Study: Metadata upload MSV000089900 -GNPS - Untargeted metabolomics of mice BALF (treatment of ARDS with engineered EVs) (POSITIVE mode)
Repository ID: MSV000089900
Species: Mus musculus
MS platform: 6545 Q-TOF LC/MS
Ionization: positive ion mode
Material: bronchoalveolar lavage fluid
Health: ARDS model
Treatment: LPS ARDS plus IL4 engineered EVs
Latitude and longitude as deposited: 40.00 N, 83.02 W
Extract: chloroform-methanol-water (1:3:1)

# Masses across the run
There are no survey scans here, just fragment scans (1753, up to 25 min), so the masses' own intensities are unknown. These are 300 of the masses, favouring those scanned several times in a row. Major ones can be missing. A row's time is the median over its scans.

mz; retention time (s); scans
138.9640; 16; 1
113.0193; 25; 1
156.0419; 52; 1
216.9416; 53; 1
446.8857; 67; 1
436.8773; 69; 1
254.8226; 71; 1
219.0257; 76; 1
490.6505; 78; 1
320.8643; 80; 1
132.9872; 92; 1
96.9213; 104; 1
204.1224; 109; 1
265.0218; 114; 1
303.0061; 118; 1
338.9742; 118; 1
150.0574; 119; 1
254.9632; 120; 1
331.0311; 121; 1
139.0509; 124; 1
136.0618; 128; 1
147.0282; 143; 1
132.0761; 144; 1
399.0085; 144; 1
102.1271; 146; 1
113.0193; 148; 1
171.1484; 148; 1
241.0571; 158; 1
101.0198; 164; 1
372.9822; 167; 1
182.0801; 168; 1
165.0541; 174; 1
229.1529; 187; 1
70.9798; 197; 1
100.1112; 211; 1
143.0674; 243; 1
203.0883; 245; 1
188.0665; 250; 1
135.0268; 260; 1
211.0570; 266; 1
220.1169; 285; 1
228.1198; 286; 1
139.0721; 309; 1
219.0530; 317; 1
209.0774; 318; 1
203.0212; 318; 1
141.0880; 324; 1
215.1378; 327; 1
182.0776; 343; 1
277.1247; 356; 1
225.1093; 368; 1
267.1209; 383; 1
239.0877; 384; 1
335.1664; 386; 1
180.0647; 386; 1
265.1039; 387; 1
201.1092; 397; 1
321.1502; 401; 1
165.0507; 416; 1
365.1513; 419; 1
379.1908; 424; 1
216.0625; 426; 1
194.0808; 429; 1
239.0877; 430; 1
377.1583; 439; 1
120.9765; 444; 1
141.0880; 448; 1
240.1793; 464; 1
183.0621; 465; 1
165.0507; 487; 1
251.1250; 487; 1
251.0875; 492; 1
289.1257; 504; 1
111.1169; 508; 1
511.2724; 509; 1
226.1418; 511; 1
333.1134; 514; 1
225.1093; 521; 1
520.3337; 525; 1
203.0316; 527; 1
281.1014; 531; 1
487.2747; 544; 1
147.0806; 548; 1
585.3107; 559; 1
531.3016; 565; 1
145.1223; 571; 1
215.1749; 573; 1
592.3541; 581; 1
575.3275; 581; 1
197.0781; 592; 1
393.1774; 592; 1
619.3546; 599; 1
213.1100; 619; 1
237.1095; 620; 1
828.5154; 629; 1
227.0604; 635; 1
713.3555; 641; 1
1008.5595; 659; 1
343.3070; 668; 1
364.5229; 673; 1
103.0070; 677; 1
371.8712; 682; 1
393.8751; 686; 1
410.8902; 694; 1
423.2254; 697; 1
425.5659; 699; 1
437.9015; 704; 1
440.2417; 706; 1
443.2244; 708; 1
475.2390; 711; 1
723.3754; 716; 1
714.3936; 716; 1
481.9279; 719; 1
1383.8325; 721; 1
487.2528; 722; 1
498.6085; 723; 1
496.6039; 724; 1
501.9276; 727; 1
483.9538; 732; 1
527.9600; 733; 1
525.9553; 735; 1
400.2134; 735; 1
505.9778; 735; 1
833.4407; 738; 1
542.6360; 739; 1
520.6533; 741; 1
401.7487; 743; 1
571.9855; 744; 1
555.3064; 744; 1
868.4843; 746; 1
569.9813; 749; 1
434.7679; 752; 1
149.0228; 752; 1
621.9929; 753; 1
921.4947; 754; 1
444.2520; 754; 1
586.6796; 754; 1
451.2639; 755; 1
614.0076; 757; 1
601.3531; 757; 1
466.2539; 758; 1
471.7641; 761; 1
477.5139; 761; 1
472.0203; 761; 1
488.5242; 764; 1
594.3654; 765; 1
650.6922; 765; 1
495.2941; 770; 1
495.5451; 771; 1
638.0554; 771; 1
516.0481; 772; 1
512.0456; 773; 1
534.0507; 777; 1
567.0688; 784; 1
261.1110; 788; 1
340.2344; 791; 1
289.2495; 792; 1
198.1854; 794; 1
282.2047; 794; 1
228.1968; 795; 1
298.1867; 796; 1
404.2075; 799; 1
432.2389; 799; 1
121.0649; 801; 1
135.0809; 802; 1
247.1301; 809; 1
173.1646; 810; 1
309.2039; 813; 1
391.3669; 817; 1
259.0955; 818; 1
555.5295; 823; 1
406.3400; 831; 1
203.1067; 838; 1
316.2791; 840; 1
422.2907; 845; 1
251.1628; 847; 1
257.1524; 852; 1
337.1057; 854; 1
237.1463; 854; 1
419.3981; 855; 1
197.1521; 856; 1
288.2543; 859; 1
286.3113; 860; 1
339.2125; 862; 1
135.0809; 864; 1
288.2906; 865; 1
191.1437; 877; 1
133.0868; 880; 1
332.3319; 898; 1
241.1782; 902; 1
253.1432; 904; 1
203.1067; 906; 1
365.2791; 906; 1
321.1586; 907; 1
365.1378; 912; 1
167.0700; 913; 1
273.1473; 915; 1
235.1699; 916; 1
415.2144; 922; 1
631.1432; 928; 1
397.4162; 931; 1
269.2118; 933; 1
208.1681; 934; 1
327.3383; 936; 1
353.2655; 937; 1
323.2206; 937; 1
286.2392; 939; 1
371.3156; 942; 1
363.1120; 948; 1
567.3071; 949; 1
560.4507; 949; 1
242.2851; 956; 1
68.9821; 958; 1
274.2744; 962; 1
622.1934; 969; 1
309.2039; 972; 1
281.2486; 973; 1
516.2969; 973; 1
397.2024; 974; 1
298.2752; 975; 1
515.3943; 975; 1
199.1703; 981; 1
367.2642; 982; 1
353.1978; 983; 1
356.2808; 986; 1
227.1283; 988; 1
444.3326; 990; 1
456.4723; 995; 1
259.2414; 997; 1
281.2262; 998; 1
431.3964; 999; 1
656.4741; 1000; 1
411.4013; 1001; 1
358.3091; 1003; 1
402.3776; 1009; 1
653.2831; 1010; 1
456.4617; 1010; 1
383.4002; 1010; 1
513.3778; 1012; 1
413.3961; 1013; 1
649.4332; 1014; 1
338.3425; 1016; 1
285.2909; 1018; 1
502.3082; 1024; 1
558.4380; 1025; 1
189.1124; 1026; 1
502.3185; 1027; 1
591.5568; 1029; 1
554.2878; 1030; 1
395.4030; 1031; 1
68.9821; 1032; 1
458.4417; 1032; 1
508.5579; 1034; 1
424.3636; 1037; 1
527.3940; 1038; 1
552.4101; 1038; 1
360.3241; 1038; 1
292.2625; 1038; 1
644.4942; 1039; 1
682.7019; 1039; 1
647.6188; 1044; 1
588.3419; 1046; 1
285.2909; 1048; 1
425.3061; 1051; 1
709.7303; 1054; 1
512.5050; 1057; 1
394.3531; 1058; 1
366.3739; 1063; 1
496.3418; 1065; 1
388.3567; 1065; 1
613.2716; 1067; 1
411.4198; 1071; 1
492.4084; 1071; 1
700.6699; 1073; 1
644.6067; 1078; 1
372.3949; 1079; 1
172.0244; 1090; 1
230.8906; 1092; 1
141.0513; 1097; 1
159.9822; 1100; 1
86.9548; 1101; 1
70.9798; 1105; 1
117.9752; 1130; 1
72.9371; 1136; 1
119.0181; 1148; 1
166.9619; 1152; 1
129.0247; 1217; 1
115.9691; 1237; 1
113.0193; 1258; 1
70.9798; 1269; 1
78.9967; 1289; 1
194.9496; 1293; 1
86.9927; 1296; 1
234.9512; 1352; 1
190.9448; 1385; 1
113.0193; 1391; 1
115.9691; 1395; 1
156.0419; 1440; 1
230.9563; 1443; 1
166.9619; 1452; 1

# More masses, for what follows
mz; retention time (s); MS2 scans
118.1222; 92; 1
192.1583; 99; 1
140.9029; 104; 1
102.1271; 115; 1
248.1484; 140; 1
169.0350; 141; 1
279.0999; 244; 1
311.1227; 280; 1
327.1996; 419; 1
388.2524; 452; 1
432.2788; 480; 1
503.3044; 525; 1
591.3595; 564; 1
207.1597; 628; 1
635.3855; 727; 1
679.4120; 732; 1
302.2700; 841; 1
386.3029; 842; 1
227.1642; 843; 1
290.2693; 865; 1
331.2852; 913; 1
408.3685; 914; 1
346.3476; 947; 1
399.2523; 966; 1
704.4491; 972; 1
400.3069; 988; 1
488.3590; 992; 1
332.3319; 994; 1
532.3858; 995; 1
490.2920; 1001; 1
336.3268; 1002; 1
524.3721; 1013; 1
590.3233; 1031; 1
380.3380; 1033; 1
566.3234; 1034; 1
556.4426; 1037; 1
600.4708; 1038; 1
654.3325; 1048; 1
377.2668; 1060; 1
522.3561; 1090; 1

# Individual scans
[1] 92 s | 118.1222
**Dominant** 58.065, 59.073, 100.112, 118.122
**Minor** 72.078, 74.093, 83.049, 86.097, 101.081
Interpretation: Likely N,N-Diethylethanolamine, CCN(CC)CCO (C6H15NO, [M+H]+). Estimated probability 0.85.
Ranked candidates for C6H15NO [M+H]+: N,N-Diethylethanolamine, CCN(CC)CCO 0.85 | not listed 0.15
Assigned peaks: 58.065 C3H8N+ | 86.097 C5H12N+ | 100.112 C6H14N+ | 118.122 C6H16NO+ precursor

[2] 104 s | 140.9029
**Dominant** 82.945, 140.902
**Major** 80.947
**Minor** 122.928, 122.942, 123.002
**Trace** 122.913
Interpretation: [M+Na]+ of CHCl3; a weak lead is Chloroform, ClC(Cl)Cl or something close to it. Estimated probability 0.52.
Ranked candidates for CHCl3 [M+Na]+: Chloroform, ClC(Cl)Cl 0.47 | not listed 0.53
Assigned peaks: 82.945 CHCl2+ | 140.902 CHCl3Na+ precursor

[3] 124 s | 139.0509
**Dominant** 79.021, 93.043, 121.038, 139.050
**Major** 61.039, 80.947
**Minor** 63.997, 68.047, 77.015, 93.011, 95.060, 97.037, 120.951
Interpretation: Likely Urocanic acid, O=C(O)C=Cc1cnc[nH]1 (C6H6N2O2, [M+H]+).

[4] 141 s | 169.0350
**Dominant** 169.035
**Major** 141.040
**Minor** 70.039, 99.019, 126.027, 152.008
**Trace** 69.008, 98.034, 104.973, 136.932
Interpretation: Uric acid, C5H4N4O3, [M+H]+, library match (level 2). SMILES O=c1[nH]c(=O)c2[nH]c(=O)[nH]c2[nH]1 Stereochemistry is not determined.
Assigned peaks: 98.034 C3H4N3O+ | 141.040 C4H5N4O2+ | 169.035 C5H5N4O3+ precursor

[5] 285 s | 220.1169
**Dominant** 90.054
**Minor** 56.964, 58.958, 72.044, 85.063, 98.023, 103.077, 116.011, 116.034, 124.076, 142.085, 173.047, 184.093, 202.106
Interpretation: Tentative: pantothenic acid (C9H17NO5, [M+H]+), CC(C)(CO)C(O)C(=O)NCCC(=O)O, or a close isomer.
Assigned peaks: 72.044 C3H6NO+ | 90.054 C3H8NO2+ | 98.023 C4H4NO2+ | 103.077 C5H11O2+ | 116.034 C4H6NO3+ | 124.076 C7H10NO+ | 142.085 C7H12NO2+ | 202.106 C9H16NO4+

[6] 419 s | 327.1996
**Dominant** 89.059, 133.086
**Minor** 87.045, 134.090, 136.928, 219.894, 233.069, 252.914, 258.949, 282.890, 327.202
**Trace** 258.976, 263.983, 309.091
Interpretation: Tentatively heptaethylene glycol, OCCOCCOCCOCCOCCOCCOCCO (C14H30O8, [M+H]+). Estimated probability 0.58.
Ranked candidates for C14H30O8 [M+H]+: heptaethylene glycol, OCCOCCOCCOCCOCCOCCOCCO 0.58 | not listed 0.42
Assigned peaks: 87.045 C4H7O2+ | 89.059 C4H9O2+ | 133.086 C6H13O3+ | 327.202 C14H31O8+ precursor

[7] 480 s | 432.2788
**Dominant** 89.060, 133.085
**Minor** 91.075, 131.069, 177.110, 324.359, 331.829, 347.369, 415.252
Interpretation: Likely Nonaethylene glycol, OCCOCCOCCOCCOCCOCCOCCOCCOCCO (C18H38O10, [M+NH4]+). Estimated probability 0.85.
Ranked candidates for C18H38O10 [M+NH4]+: Nonaethylene glycol, OCCOCCOCCOCCOCCOCCOCCOCCOCCO 0.85 | not listed 0.15
Assigned peaks: 89.060 C4H9O2+ | 91.075 C4H11O2+ | 131.069 C6H11O3+ | 133.085 C6H13O3+ | 177.110 C8H17O4+ | 415.252 C18H39O10+

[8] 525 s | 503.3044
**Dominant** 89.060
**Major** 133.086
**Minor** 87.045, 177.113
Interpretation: undecaethylene glycol, C22H46O12, [M+H]+, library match (level 2). SMILES OCCOCCOCCOCCOCCOCCOCCOCCOCCOCCOCCO No standard was run, so an isomer is possible.
Assigned peaks: 87.045 C4H7O2+ | 89.060 C4H9O2+ | 133.086 C6H13O3+ | 177.113 C8H17O4+

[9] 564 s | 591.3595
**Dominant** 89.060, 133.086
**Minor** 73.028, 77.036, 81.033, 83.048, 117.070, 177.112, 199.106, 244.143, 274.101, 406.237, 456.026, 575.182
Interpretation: Tentatively HO-PEG13-OH, OCCOCCOCCOCCOCCOCCOCCOCCOCCOCCOCCOCCOCCO (C26H54O14, [M+H]+). Estimated probability 0.60. Likely class: Organooxygen compounds.
Ranked candidates for C26H54O14 [M+H]+: HO-PEG13-OH, OCCOCCOCCOCCOCCOCCOCCOCCOCCOCCOCCOCCOCCO 0.60 | not listed 0.40
Assigned peaks: 73.028 C3H5O2+ | 81.033 C5H5O+ | 83.048 C5H7O+ | 89.060 C4H9O2+ | 117.070 C9H9+ | 133.086 C6H13O3+ | 177.112 C8H17O4+

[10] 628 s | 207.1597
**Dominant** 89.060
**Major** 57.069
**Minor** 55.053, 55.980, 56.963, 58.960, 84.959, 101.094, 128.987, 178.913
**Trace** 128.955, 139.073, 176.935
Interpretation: Likely Triethylene glycol monobutyl ether, CCCCOCCOCCOCCO (C10H22O4, [M+H]+). Estimated probability 0.87. Likely class: Organooxygen compounds.
Ranked candidates for C10H22O4 [M+H]+: Triethylene glycol monobutyl ether, CCCCOCCOCCOCCO 0.87 | not listed 0.13
Assigned peaks: 55.053 C4H7+ | 57.069 C4H9+ | 89.060 C4H9O2+ | 101.094 C6H13O+

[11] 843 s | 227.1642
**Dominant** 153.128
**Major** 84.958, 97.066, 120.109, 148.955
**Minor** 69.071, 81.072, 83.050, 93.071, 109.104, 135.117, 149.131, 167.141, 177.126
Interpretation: Tentatively Methyl dihydrojasmonate, CCCCCC1C(=O)CCC1CC(=O)OC (C13H22O3, [M+H]+). Estimated probability 0.58.
Ranked candidates for C13H22O3 [M+H]+: Methyl dihydrojasmonate, CCCCCC1C(=O)CCC1CC(=O)OC 0.58 | methyl 2-[2-(3-methylbutyl)-3-oxocyclopentyl]acetate, COC(=O)CC1CCC(=O)C1CCC(C)C 0.10 | methyl 2-(2-butyl-4-methyl-3-oxocyclopentyl)acetate, CCCCC1C(=O)C(C)CC1CC(=O)OC 0.06 | not listed 0.26
Assigned peaks: 69.071 C5H9+ | 83.050 C5H7O+ | 93.071 C7H9+ | 97.066 C6H9O+ | 135.117 C10H15+ | 149.131 C11H17+ | 153.128 C10H17O+ | 167.141 C11H19O+ | 177.126 C12H17O+

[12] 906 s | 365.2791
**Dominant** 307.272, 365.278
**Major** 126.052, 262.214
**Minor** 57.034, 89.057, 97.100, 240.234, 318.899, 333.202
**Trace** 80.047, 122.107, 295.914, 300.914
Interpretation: Likely Lauramidopropyl betaine, CCCCCCCCCCCC(=O)NCCC[N+](C)(C)CC(=O)[O-] or a close isomer (C19H38N2O3, [M+Na]+). Estimated probability 0.87. Likely class: Carboxylic acids and derivatives.
Assigned peaks: 57.034 C3H5O+ | 97.100 C7H13+ | 126.052 C4H9NNaO2+ | 240.234 C15H30NO+ | 365.278 C19H38N2NaO3+ precursor

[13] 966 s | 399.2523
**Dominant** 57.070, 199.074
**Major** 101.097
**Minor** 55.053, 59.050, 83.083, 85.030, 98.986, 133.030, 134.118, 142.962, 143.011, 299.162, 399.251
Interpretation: Best structure, with high confidence: Tri(butoxyethyl)phosphate, CCCCOCCOP(=O)(OCCOCCCC)OCCOCCCC (C18H39O7P, [M+H]+). Estimated probability 0.90.
Ranked candidates for C18H39O7P [M+H]+: Tri(butoxyethyl)phosphate, CCCCOCCOP(=O)(OCCOCCCC)OCCOCCCC 0.90 | not listed 0.10
Assigned peaks: 55.053 C4H7+ | 57.070 C4H9+ | 59.050 C3H7O+ | 83.083 C6H11+ | 85.030 C4H5O2+ | 101.097 C6H13O+ | 133.030 C8H5O2+ | 299.162 C12H28O6P+ | 399.251 C18H40O7P+ precursor

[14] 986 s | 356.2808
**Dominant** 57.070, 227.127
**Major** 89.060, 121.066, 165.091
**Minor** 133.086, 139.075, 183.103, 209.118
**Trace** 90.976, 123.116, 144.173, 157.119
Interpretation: Likely CC(C)(C)CC(C)(C)c1ccc(OCCOCCOCCO)cc1 (C20H34O4, [M+NH4]+). Estimated probability 0.72. Likely class: Benzene and substituted derivatives.
Ranked candidates for C20H34O4 [M+NH4]+: CC(C)(C)CC(C)(C)c1ccc(OCCOCCOCCO)cc1 0.72 | not listed 0.28
Assigned peaks: 57.070 C4H9+ | 121.066 C8H9O+ | 123.116 C9H15+ | 139.075 C8H11O2+ | 165.091 C10H13O2+ | 227.127 C12H19O4+

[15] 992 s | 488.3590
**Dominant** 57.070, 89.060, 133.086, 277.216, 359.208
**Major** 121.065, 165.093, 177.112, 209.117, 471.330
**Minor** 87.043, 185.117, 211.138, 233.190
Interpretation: Likely CC(C)(C)CC(C)(C)c1ccc(OCCOCCOCCOCCOCCOCCO)cc1 (C26H46O7, [M+NH4]+). Estimated probability 0.77.
Ranked candidates for C26H46O7 [M+NH4]+: CC(C)(C)CC(C)(C)c1ccc(OCCOCCOCCOCCOCCOCCO)cc1 0.77 | not listed 0.23
Assigned peaks: 57.070 C4H9+ | 87.043 C4H7O2+ | 121.065 C8H9O+ | 185.117 C10H17O3+ | 209.117 C12H17O3+ | 233.190 C16H25O+ | 359.208 C18H31O7+ | 471.330 C26H47O7+

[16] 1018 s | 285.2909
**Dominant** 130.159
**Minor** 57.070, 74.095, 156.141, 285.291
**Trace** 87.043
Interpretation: Likely 1,1,3,3-Tetrabutylurea, CCCCN(CCCC)C(O)=[N+](CCCC)CCCC (C17H36N2O, [M+H]+). Estimated probability 0.72.
Ranked candidates for C17H37N2O [M+H]+: 1,1,3,3-Tetrabutylurea, CCCCN(CCCC)C(O)=[N+](CCCC)CCCC 0.72 | not listed 0.28
Assigned peaks: 57.070 C4H9+ | 74.095 C4H12N+ | 130.159 C8H20N+ | 285.291 C17H37N2O+ precursor

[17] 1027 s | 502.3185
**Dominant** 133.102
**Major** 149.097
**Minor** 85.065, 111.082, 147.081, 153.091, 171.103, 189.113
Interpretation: C29H40O6, [M+NH4]+: CCCc1ccc(C2OC(C(O)CO)C3OC(c4ccc(CCC)cc4)OC(CCC)C3O2)cc1 or an isomer (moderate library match).
Assigned peaks: 85.065 C5H9O+ | 133.102 C10H13+ | 147.081 C10H11O+ | 149.097 C10H13O+ | 153.091 C9H13O2+ | 171.103 C9H15O3+ | 189.113 C9H17O4+

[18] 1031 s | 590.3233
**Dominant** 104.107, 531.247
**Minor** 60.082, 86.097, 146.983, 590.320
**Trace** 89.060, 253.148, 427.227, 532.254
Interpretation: Tentatively the lipid LPC 22:6 (C30H50NO7P, [M+Na]+). Estimated probability 0.66.
Assigned peaks: 60.082 C3H10N+ | 86.097 C5H12N+ | 104.107 C5H14NO+ | 531.247 C27H41NaO7P+ | 590.320 C30H50NNaO7P+ precursor

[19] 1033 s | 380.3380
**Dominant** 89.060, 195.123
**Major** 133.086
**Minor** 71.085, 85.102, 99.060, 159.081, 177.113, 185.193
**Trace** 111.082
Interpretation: [M+NH4]+ of C20H42O5; a weak lead is 3,6,9,12-Tetraoxatetracosan-1-ol, CCCCCCCCCCCCOCCOCCOCCOCCO or something close to it. Estimated probability 0.67. Likely class: Organooxygen compounds.
Assigned peaks: 71.085 C5H11+ | 85.102 C6H13+ | 111.082 C7H11O+ | 195.123 C8H19O5+

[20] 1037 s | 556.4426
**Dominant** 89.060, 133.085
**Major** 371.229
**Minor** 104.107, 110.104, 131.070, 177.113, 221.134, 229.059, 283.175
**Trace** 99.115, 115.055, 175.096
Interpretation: Likely Octaethylene glycol monododecyl ether, CCCCCCCCCCCCOCCOCCOCCOCCOCCOCCOCCOCCO or a close isomer (C28H58O9, [M+NH4]+). Estimated probability 0.72. Likely class: Organooxygen compounds.
Assigned peaks: 89.060 C4H9O2+ | 115.055 C9H7+ | 131.070 C6H11O3+ | 133.085 C6H13O3+ | 175.096 C8H15O4+ | 177.113 C8H17O4+ | 221.134 C17H17+ | 283.175 C12H27O7+ | 371.229 C16H35O9+

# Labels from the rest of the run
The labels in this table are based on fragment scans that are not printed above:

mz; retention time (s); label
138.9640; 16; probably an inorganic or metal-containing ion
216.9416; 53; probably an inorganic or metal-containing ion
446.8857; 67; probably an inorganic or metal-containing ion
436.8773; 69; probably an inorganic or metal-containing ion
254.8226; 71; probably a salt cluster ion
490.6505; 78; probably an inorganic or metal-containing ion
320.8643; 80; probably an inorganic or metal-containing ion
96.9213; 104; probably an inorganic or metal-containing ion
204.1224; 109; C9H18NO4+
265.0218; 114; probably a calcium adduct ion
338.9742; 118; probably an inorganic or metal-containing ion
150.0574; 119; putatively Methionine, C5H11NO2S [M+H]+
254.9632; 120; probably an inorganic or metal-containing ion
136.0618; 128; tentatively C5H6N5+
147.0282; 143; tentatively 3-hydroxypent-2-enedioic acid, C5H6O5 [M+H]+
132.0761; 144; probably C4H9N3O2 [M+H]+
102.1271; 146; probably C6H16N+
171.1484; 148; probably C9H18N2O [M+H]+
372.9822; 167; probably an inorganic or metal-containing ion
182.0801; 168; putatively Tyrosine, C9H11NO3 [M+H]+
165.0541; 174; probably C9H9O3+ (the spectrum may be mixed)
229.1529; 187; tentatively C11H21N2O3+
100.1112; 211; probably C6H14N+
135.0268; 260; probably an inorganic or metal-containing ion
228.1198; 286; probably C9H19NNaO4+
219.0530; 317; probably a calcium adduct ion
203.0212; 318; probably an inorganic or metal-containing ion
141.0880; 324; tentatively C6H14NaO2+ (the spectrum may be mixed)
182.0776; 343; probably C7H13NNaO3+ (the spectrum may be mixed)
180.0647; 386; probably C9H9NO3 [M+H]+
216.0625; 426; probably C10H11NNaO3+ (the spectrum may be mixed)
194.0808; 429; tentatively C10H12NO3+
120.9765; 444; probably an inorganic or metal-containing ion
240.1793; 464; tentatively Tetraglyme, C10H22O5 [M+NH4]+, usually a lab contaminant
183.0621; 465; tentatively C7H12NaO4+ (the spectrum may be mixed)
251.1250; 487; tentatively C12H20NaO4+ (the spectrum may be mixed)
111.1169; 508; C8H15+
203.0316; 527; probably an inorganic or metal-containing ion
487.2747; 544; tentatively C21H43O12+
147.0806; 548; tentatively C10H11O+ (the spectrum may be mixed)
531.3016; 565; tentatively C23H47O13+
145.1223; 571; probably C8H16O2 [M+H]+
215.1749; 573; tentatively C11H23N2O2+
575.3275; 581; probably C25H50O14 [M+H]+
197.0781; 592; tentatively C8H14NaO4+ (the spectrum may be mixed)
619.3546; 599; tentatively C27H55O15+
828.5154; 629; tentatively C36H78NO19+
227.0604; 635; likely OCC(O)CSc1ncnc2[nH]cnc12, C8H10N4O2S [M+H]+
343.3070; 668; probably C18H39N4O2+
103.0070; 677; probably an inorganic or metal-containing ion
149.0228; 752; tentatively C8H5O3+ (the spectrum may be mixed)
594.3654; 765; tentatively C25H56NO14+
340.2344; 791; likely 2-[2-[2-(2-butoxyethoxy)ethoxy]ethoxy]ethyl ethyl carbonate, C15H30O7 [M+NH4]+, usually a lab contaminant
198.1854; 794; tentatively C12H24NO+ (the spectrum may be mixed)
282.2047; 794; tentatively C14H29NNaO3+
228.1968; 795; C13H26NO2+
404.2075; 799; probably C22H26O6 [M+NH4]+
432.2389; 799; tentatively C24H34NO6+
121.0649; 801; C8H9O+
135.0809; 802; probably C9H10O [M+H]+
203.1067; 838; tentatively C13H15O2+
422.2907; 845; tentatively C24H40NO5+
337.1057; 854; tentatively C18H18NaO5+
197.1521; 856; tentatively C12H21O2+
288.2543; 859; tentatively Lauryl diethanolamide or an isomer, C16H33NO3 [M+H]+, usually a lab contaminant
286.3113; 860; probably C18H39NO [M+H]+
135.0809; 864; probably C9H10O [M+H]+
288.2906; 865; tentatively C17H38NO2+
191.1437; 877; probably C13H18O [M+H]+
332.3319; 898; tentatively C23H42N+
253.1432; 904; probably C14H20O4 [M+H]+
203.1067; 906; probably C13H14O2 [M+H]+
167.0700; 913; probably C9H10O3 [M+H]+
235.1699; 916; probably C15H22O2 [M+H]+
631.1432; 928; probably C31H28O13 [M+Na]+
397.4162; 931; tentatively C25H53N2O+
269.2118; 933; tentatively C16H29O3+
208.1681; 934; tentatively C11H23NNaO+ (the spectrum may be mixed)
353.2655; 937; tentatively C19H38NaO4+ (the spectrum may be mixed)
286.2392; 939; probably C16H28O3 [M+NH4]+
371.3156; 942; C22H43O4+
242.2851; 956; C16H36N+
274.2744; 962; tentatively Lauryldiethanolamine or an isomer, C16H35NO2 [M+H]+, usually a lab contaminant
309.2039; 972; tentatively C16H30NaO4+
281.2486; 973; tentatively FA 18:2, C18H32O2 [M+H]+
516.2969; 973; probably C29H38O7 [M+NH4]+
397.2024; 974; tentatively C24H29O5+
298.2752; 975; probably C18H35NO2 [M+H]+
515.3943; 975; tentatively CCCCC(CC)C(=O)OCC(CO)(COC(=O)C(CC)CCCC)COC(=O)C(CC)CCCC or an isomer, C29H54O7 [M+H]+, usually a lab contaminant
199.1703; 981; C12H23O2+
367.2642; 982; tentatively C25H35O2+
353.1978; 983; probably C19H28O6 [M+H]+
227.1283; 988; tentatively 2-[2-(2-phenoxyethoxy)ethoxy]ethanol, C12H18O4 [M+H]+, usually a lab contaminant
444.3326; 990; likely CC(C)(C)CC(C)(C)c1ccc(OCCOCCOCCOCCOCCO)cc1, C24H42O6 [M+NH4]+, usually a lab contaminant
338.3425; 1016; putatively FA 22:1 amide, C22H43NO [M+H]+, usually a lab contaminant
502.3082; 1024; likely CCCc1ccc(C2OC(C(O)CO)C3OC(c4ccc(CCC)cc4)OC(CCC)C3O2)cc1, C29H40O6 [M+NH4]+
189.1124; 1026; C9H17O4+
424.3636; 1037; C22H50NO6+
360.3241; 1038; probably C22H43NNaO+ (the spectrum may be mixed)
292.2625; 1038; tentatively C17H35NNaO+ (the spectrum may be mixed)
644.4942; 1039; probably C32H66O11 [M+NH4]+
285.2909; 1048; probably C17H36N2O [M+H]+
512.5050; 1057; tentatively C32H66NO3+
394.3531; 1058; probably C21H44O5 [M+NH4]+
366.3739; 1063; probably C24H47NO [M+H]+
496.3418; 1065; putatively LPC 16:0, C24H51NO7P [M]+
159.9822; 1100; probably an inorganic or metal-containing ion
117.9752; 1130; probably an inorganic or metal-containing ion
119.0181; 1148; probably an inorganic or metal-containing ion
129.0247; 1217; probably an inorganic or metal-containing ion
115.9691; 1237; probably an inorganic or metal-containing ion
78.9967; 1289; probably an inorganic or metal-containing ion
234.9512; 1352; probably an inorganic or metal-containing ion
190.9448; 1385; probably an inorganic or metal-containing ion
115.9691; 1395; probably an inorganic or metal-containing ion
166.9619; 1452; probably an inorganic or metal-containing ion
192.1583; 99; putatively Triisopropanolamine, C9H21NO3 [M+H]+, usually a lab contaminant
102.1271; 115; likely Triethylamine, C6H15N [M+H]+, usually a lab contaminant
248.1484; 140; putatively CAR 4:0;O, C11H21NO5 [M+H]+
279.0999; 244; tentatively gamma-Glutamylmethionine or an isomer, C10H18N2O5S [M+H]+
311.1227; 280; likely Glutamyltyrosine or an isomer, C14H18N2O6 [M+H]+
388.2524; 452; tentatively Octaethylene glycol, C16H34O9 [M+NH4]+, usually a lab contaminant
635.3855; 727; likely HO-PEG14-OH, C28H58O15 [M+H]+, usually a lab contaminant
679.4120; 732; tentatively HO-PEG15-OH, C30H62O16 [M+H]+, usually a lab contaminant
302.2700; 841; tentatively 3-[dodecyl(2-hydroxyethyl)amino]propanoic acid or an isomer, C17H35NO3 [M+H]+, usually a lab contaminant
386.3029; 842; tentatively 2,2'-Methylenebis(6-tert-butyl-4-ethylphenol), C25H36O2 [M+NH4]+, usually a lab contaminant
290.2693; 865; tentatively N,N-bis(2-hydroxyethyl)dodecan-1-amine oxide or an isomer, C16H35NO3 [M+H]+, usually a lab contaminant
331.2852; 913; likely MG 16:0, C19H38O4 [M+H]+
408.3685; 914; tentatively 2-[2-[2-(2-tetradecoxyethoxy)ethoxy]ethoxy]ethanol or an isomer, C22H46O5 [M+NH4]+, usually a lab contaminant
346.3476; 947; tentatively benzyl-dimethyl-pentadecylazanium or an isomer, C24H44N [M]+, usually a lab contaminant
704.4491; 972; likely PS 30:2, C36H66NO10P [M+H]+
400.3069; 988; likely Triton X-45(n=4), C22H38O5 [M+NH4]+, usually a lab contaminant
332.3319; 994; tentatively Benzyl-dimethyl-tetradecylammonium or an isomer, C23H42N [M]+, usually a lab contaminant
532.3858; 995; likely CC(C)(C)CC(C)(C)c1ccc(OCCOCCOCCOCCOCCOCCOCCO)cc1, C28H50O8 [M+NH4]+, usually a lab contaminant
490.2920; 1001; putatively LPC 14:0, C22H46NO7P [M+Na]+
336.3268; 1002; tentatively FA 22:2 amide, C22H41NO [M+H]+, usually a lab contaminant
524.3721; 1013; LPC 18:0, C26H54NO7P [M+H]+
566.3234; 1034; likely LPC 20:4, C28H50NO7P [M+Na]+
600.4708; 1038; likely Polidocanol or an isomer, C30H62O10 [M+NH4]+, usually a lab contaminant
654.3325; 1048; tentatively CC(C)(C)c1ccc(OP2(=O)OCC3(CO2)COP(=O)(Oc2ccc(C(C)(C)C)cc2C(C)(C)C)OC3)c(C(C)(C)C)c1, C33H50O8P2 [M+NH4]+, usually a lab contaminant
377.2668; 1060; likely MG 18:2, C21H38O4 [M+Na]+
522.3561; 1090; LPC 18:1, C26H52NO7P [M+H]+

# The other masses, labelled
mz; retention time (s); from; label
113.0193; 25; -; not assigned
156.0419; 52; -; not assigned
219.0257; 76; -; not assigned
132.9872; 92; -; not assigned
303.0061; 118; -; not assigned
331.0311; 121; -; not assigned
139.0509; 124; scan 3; likely Urocanic acid, C6H6N2O2 [M+H]+
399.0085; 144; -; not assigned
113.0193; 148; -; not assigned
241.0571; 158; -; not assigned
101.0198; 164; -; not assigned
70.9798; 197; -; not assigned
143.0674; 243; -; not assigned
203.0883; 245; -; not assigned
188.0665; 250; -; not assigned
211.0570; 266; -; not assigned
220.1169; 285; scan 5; tentatively pantothenic acid or an isomer, C9H17NO5 [M+H]+
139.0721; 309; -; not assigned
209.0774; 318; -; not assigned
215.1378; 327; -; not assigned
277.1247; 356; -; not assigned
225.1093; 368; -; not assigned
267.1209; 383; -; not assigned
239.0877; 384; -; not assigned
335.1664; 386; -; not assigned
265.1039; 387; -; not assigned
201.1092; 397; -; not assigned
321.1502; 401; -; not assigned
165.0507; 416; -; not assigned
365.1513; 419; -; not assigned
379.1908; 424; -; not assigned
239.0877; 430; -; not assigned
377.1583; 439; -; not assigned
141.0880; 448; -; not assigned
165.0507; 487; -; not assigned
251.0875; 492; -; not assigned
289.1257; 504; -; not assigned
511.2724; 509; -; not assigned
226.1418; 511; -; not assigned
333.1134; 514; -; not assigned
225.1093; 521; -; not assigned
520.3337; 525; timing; probably [M+NH4]+ of the molecule that gives 503.3044 (putatively undecaethylene glycol), usually a lab contaminant
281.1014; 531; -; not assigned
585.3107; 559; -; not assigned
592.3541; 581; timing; probably [M+NH4]+ of the molecule that gives 575.3275 (C25H50O14)
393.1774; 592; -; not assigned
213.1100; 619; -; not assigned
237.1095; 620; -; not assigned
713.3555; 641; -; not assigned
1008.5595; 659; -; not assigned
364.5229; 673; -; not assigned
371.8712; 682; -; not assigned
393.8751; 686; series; likely an ethoxylated polymer, in a series with steps of C2H4O
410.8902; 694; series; likely an ethoxylated polymer, in a series with steps of C2H4O
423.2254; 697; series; likely an ethoxylated polymer, in a series with steps of C2H4O
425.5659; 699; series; likely an ethoxylated polymer, in a series with steps of C2H4O
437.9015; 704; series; likely an ethoxylated polymer, in a series with steps of C2H4O
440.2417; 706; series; likely an ethoxylated polymer, in a series with steps of C2H4O
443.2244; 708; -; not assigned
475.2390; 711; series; likely an ethoxylated polymer, in a series with steps of C2H4O
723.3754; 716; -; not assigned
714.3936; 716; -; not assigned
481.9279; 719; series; likely an ethoxylated polymer, in a series with steps of C2H4O
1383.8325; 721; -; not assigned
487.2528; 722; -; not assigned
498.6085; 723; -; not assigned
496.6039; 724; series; likely an ethoxylated polymer, in a series with steps of C2H4O
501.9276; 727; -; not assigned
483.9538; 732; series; likely an ethoxylated polymer, in a series with steps of C2H4O
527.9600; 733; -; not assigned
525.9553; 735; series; likely an ethoxylated polymer, in a series with steps of C2H4O
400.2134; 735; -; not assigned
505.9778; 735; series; likely an ethoxylated polymer, in a series with steps of C2H4O
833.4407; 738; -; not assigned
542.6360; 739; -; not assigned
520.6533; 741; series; likely an ethoxylated polymer, in a series with steps of C2H4O
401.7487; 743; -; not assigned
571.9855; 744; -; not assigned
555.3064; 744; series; likely an ethoxylated polymer, in a series with steps of C2H4O
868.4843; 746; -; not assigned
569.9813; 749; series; likely an ethoxylated polymer, in a series with steps of C2H4O
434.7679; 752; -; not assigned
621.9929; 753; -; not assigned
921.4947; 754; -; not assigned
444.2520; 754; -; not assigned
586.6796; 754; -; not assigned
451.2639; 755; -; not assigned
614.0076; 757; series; likely an ethoxylated polymer, in a series with steps of C2H4O
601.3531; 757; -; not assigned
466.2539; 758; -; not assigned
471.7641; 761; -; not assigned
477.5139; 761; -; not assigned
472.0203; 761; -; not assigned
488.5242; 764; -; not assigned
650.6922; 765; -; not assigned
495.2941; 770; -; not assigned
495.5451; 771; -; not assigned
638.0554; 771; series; likely an ethoxylated polymer, in a series with steps of C2H4O
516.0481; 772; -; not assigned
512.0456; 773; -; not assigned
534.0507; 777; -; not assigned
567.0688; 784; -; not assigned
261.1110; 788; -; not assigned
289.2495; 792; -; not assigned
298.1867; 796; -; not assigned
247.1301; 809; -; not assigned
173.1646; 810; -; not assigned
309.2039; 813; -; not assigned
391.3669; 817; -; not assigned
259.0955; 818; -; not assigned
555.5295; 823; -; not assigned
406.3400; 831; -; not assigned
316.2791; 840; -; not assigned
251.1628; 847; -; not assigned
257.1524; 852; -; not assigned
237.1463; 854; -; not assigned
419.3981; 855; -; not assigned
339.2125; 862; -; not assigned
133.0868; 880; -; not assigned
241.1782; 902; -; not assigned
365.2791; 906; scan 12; likely Lauramidopropyl betaine or an isomer, C19H38N2O3 [M+Na]+, usually a lab contaminant
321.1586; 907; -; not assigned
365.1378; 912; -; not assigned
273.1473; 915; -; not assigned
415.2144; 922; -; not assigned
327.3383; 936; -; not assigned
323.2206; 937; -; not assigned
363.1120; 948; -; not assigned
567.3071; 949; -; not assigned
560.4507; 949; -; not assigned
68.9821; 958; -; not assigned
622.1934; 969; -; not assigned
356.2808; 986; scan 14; likely CC(C)(C)CC(C)(C)c1ccc(OCCOCCOCCO)cc1, C20H34O4 [M+NH4]+, usually a lab contaminant
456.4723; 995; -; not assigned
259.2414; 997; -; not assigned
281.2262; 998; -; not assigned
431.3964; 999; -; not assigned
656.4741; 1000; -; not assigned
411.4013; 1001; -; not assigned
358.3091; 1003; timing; probably [M+Na]+ of the molecule that gives 336.3268 (tentatively FA 22:2 amide), usually a lab contaminant
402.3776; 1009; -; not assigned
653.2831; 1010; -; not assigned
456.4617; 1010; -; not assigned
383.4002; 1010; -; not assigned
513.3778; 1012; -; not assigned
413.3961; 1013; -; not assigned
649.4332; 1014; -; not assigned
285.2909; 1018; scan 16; likely 1,1,3,3-Tetrabutylurea, C17H36N2O [M+H]+, usually a lab contaminant
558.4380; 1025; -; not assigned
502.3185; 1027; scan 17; tentatively CCCc1ccc(C2OC(C(O)CO)C3OC(c4ccc(CCC)cc4)OC(CCC)C3O2)cc1 or an isomer, C29H40O6 [M+NH4]+
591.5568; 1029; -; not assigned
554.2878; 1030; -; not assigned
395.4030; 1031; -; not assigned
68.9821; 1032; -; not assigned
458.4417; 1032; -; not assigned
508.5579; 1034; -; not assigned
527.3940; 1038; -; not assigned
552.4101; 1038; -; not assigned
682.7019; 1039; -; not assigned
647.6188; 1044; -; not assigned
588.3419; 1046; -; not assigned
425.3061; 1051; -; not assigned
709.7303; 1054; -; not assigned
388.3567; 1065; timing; probably [M+Na]+ of the molecule that gives 366.3739 (C24H47NO)
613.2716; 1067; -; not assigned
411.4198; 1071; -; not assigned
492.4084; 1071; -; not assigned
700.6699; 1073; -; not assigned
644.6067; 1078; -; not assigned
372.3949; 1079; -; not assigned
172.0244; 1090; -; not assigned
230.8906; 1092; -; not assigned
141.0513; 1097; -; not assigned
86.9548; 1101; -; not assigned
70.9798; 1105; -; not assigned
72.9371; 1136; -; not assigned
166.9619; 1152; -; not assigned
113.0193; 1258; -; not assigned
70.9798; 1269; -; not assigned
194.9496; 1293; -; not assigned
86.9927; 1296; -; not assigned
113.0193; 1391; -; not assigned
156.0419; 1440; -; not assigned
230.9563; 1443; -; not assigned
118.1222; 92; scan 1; likely N,N-Diethylethanolamine, C6H15NO [M+H]+, usually a lab contaminant
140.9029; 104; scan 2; tentatively Chloroform or an isomer, CHCl3 [M+Na]+, usually a lab contaminant
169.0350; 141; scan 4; putatively Uric acid, C5H4N4O3 [M+H]+
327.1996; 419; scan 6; tentatively heptaethylene glycol, C14H30O8 [M+H]+, usually a lab contaminant
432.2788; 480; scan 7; likely Nonaethylene glycol, C18H38O10 [M+NH4]+, usually a lab contaminant
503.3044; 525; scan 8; putatively undecaethylene glycol, C22H46O12 [M+H]+, usually a lab contaminant
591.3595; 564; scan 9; tentatively HO-PEG13-OH, C26H54O14 [M+H]+, usually a lab contaminant
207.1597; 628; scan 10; likely Triethylene glycol monobutyl ether, C10H22O4 [M+H]+, usually a lab contaminant
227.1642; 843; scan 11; tentatively Methyl dihydrojasmonate, C13H22O3 [M+H]+
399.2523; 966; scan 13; Tri(butoxyethyl)phosphate, C18H39O7P [M+H]+, usually a lab contaminant
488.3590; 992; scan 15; likely CC(C)(C)CC(C)(C)c1ccc(OCCOCCOCCOCCOCCOCCO)cc1, C26H46O7 [M+NH4]+, usually a lab contaminant
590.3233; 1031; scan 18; tentatively LPC 22:6, C30H50NO7P [M+Na]+
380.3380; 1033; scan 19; tentatively 3,6,9,12-Tetraoxatetracosan-1-ol or an isomer, C20H42O5 [M+NH4]+, usually a lab contaminant
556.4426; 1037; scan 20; likely Octaethylene glycol monododecyl ether or an isomer, C28H58O9 [M+NH4]+, usually a lab contaminant

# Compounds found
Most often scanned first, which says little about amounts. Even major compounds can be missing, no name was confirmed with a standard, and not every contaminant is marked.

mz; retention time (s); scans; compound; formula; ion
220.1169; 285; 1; tentatively pantothenic acid or an isomer; C9H17NO5; [M+H]+
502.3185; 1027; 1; tentatively CCCc1ccc(C2OC(C(O)CO)C3OC(c4ccc(CCC)cc4)OC(CCC)C3O2)cc1 or an isomer; C29H40O6; [M+NH4]+
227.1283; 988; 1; tentatively 2-[2-(2-phenoxyethoxy)ethoxy]ethanol, usually a lab contaminant; C12H18O4; [M+H]+
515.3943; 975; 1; tentatively CCCCC(CC)C(=O)OCC(CO)(COC(=O)C(CC)CCCC)COC(=O)C(CC)CCCC or an isomer, usually a lab contaminant; C29H54O7; [M+H]+
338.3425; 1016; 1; putatively FA 22:1 amide, usually a lab contaminant; C22H43NO; [M+H]+
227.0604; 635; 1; likely OCC(O)CSc1ncnc2[nH]cnc12; C8H10N4O2S; [M+H]+
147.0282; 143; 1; tentatively 3-hydroxypent-2-enedioic acid; C5H6O5; [M+H]+
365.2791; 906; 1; likely Lauramidopropyl betaine or an isomer, usually a lab contaminant; C19H38N2O3; [M+Na]+
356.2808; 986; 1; likely CC(C)(C)CC(C)(C)c1ccc(OCCOCCOCCO)cc1, usually a lab contaminant; C20H34O4; [M+NH4]+
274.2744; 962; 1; tentatively Lauryldiethanolamine or an isomer, usually a lab contaminant; C16H35NO2; [M+H]+
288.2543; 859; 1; tentatively Lauryl diethanolamide or an isomer, usually a lab contaminant; C16H33NO3; [M+H]+
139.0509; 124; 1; likely Urocanic acid; C6H6N2O2; [M+H]+
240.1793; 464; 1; tentatively Tetraglyme, usually a lab contaminant; C10H22O5; [M+NH4]+
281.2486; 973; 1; tentatively FA 18:2; C18H32O2; [M+H]+
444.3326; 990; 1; likely CC(C)(C)CC(C)(C)c1ccc(OCCOCCOCCOCCOCCO)cc1, usually a lab contaminant; C24H42O6; [M+NH4]+
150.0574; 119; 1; putatively Methionine; C5H11NO2S; [M+H]+
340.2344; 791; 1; likely 2-[2-[2-(2-butoxyethoxy)ethoxy]ethoxy]ethyl ethyl carbonate, usually a lab contaminant; C15H30O7; [M+NH4]+
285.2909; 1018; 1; likely 1,1,3,3-Tetrabutylurea, usually a lab contaminant; C17H36N2O; [M+H]+
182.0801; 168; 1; putatively Tyrosine; C9H11NO3; [M+H]+
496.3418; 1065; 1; putatively LPC 16:0; C24H51NO7P; [M]+
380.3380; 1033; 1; tentatively 3,6,9,12-Tetraoxatetracosan-1-ol or an isomer, usually a lab contaminant; C20H42O5; [M+NH4]+
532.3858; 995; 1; likely CC(C)(C)CC(C)(C)c1ccc(OCCOCCOCCOCCOCCOCCOCCO)cc1, usually a lab contaminant; C28H50O8; [M+NH4]+
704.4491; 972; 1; likely PS 30:2; C36H66NO10P; [M+H]+
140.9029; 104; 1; tentatively Chloroform or an isomer, usually a lab contaminant; CHCl3; [M+Na]+
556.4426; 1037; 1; likely Octaethylene glycol monododecyl ether or an isomer, usually a lab contaminant; C28H58O9; [M+NH4]+
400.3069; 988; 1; likely Triton X-45(n=4), usually a lab contaminant; C22H38O5; [M+NH4]+
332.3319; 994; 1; tentatively Benzyl-dimethyl-tetradecylammonium or an isomer, usually a lab contaminant; C23H42N; [M]+
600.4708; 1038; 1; likely Polidocanol or an isomer, usually a lab contaminant; C30H62O10; [M+NH4]+
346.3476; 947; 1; tentatively benzyl-dimethyl-pentadecylazanium or an isomer, usually a lab contaminant; C24H44N; [M]+
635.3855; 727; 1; likely HO-PEG14-OH, usually a lab contaminant; C28H58O15; [M+H]+
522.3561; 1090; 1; LPC 18:1; C26H52NO7P; [M+H]+
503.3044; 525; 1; putatively undecaethylene glycol, usually a lab contaminant; C22H46O12; [M+H]+
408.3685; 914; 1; tentatively 2-[2-[2-(2-tetradecoxyethoxy)ethoxy]ethoxy]ethanol or an isomer, usually a lab contaminant; C22H46O5; [M+NH4]+
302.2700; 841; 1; tentatively 3-[dodecyl(2-hydroxyethyl)amino]propanoic acid or an isomer, usually a lab contaminant; C17H35NO3; [M+H]+
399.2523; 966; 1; Tri(butoxyethyl)phosphate, usually a lab contaminant; C18H39O7P; [M+H]+
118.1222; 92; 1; likely N,N-Diethylethanolamine, usually a lab contaminant; C6H15NO; [M+H]+
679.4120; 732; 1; tentatively HO-PEG15-OH, usually a lab contaminant; C30H62O16; [M+H]+
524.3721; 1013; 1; LPC 18:0; C26H54NO7P; [M+H]+
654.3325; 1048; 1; tentatively CC(C)(C)c1ccc(OP2(=O)OCC3(CO2)COP(=O)(Oc2ccc(C(C)(C)C)cc2C(C)(C)C)OC3)c(C(C)(C)C)c1, usually a lab contaminant; C33H50O8P2; [M+NH4]+
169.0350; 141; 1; putatively Uric acid; C5H4N4O3; [M+H]+
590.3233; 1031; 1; tentatively LPC 22:6; C30H50NO7P; [M+Na]+
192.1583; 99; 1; putatively Triisopropanolamine, usually a lab contaminant; C9H21NO3; [M+H]+
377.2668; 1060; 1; likely MG 18:2; C21H38O4; [M+Na]+
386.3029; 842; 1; tentatively 2,2'-Methylenebis(6-tert-butyl-4-ethylphenol), usually a lab contaminant; C25H36O2; [M+NH4]+
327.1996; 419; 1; tentatively heptaethylene glycol, usually a lab contaminant; C14H30O8; [M+H]+
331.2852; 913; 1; likely MG 16:0; C19H38O4; [M+H]+
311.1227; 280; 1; likely Glutamyltyrosine or an isomer; C14H18N2O6; [M+H]+
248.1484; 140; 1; putatively CAR 4:0;O; C11H21NO5; [M+H]+
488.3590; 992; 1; likely CC(C)(C)CC(C)(C)c1ccc(OCCOCCOCCOCCOCCOCCO)cc1, usually a lab contaminant; C26H46O7; [M+NH4]+
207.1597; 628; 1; likely Triethylene glycol monobutyl ether, usually a lab contaminant; C10H22O4; [M+H]+
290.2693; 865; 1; tentatively N,N-bis(2-hydroxyethyl)dodecan-1-amine oxide or an isomer, usually a lab contaminant; C16H35NO3; [M+H]+
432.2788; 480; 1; likely Nonaethylene glycol, usually a lab contaminant; C18H38O10; [M+NH4]+
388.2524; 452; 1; tentatively Octaethylene glycol, usually a lab contaminant; C16H34O9; [M+NH4]+
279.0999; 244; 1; tentatively gamma-Glutamylmethionine or an isomer; C10H18N2O5S; [M+H]+
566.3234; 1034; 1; likely LPC 20:4; C28H50NO7P; [M+Na]+
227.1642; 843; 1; tentatively Methyl dihydrojasmonate; C13H22O3; [M+H]+
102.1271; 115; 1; likely Triethylamine, usually a lab contaminant; C6H15N; [M+H]+
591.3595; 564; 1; tentatively HO-PEG13-OH, usually a lab contaminant; C26H54O14; [M+H]+
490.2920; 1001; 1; putatively LPC 14:0; C22H46NO7P; [M+Na]+
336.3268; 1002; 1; tentatively FA 22:2 amide, usually a lab contaminant; C22H41NO; [M+H]+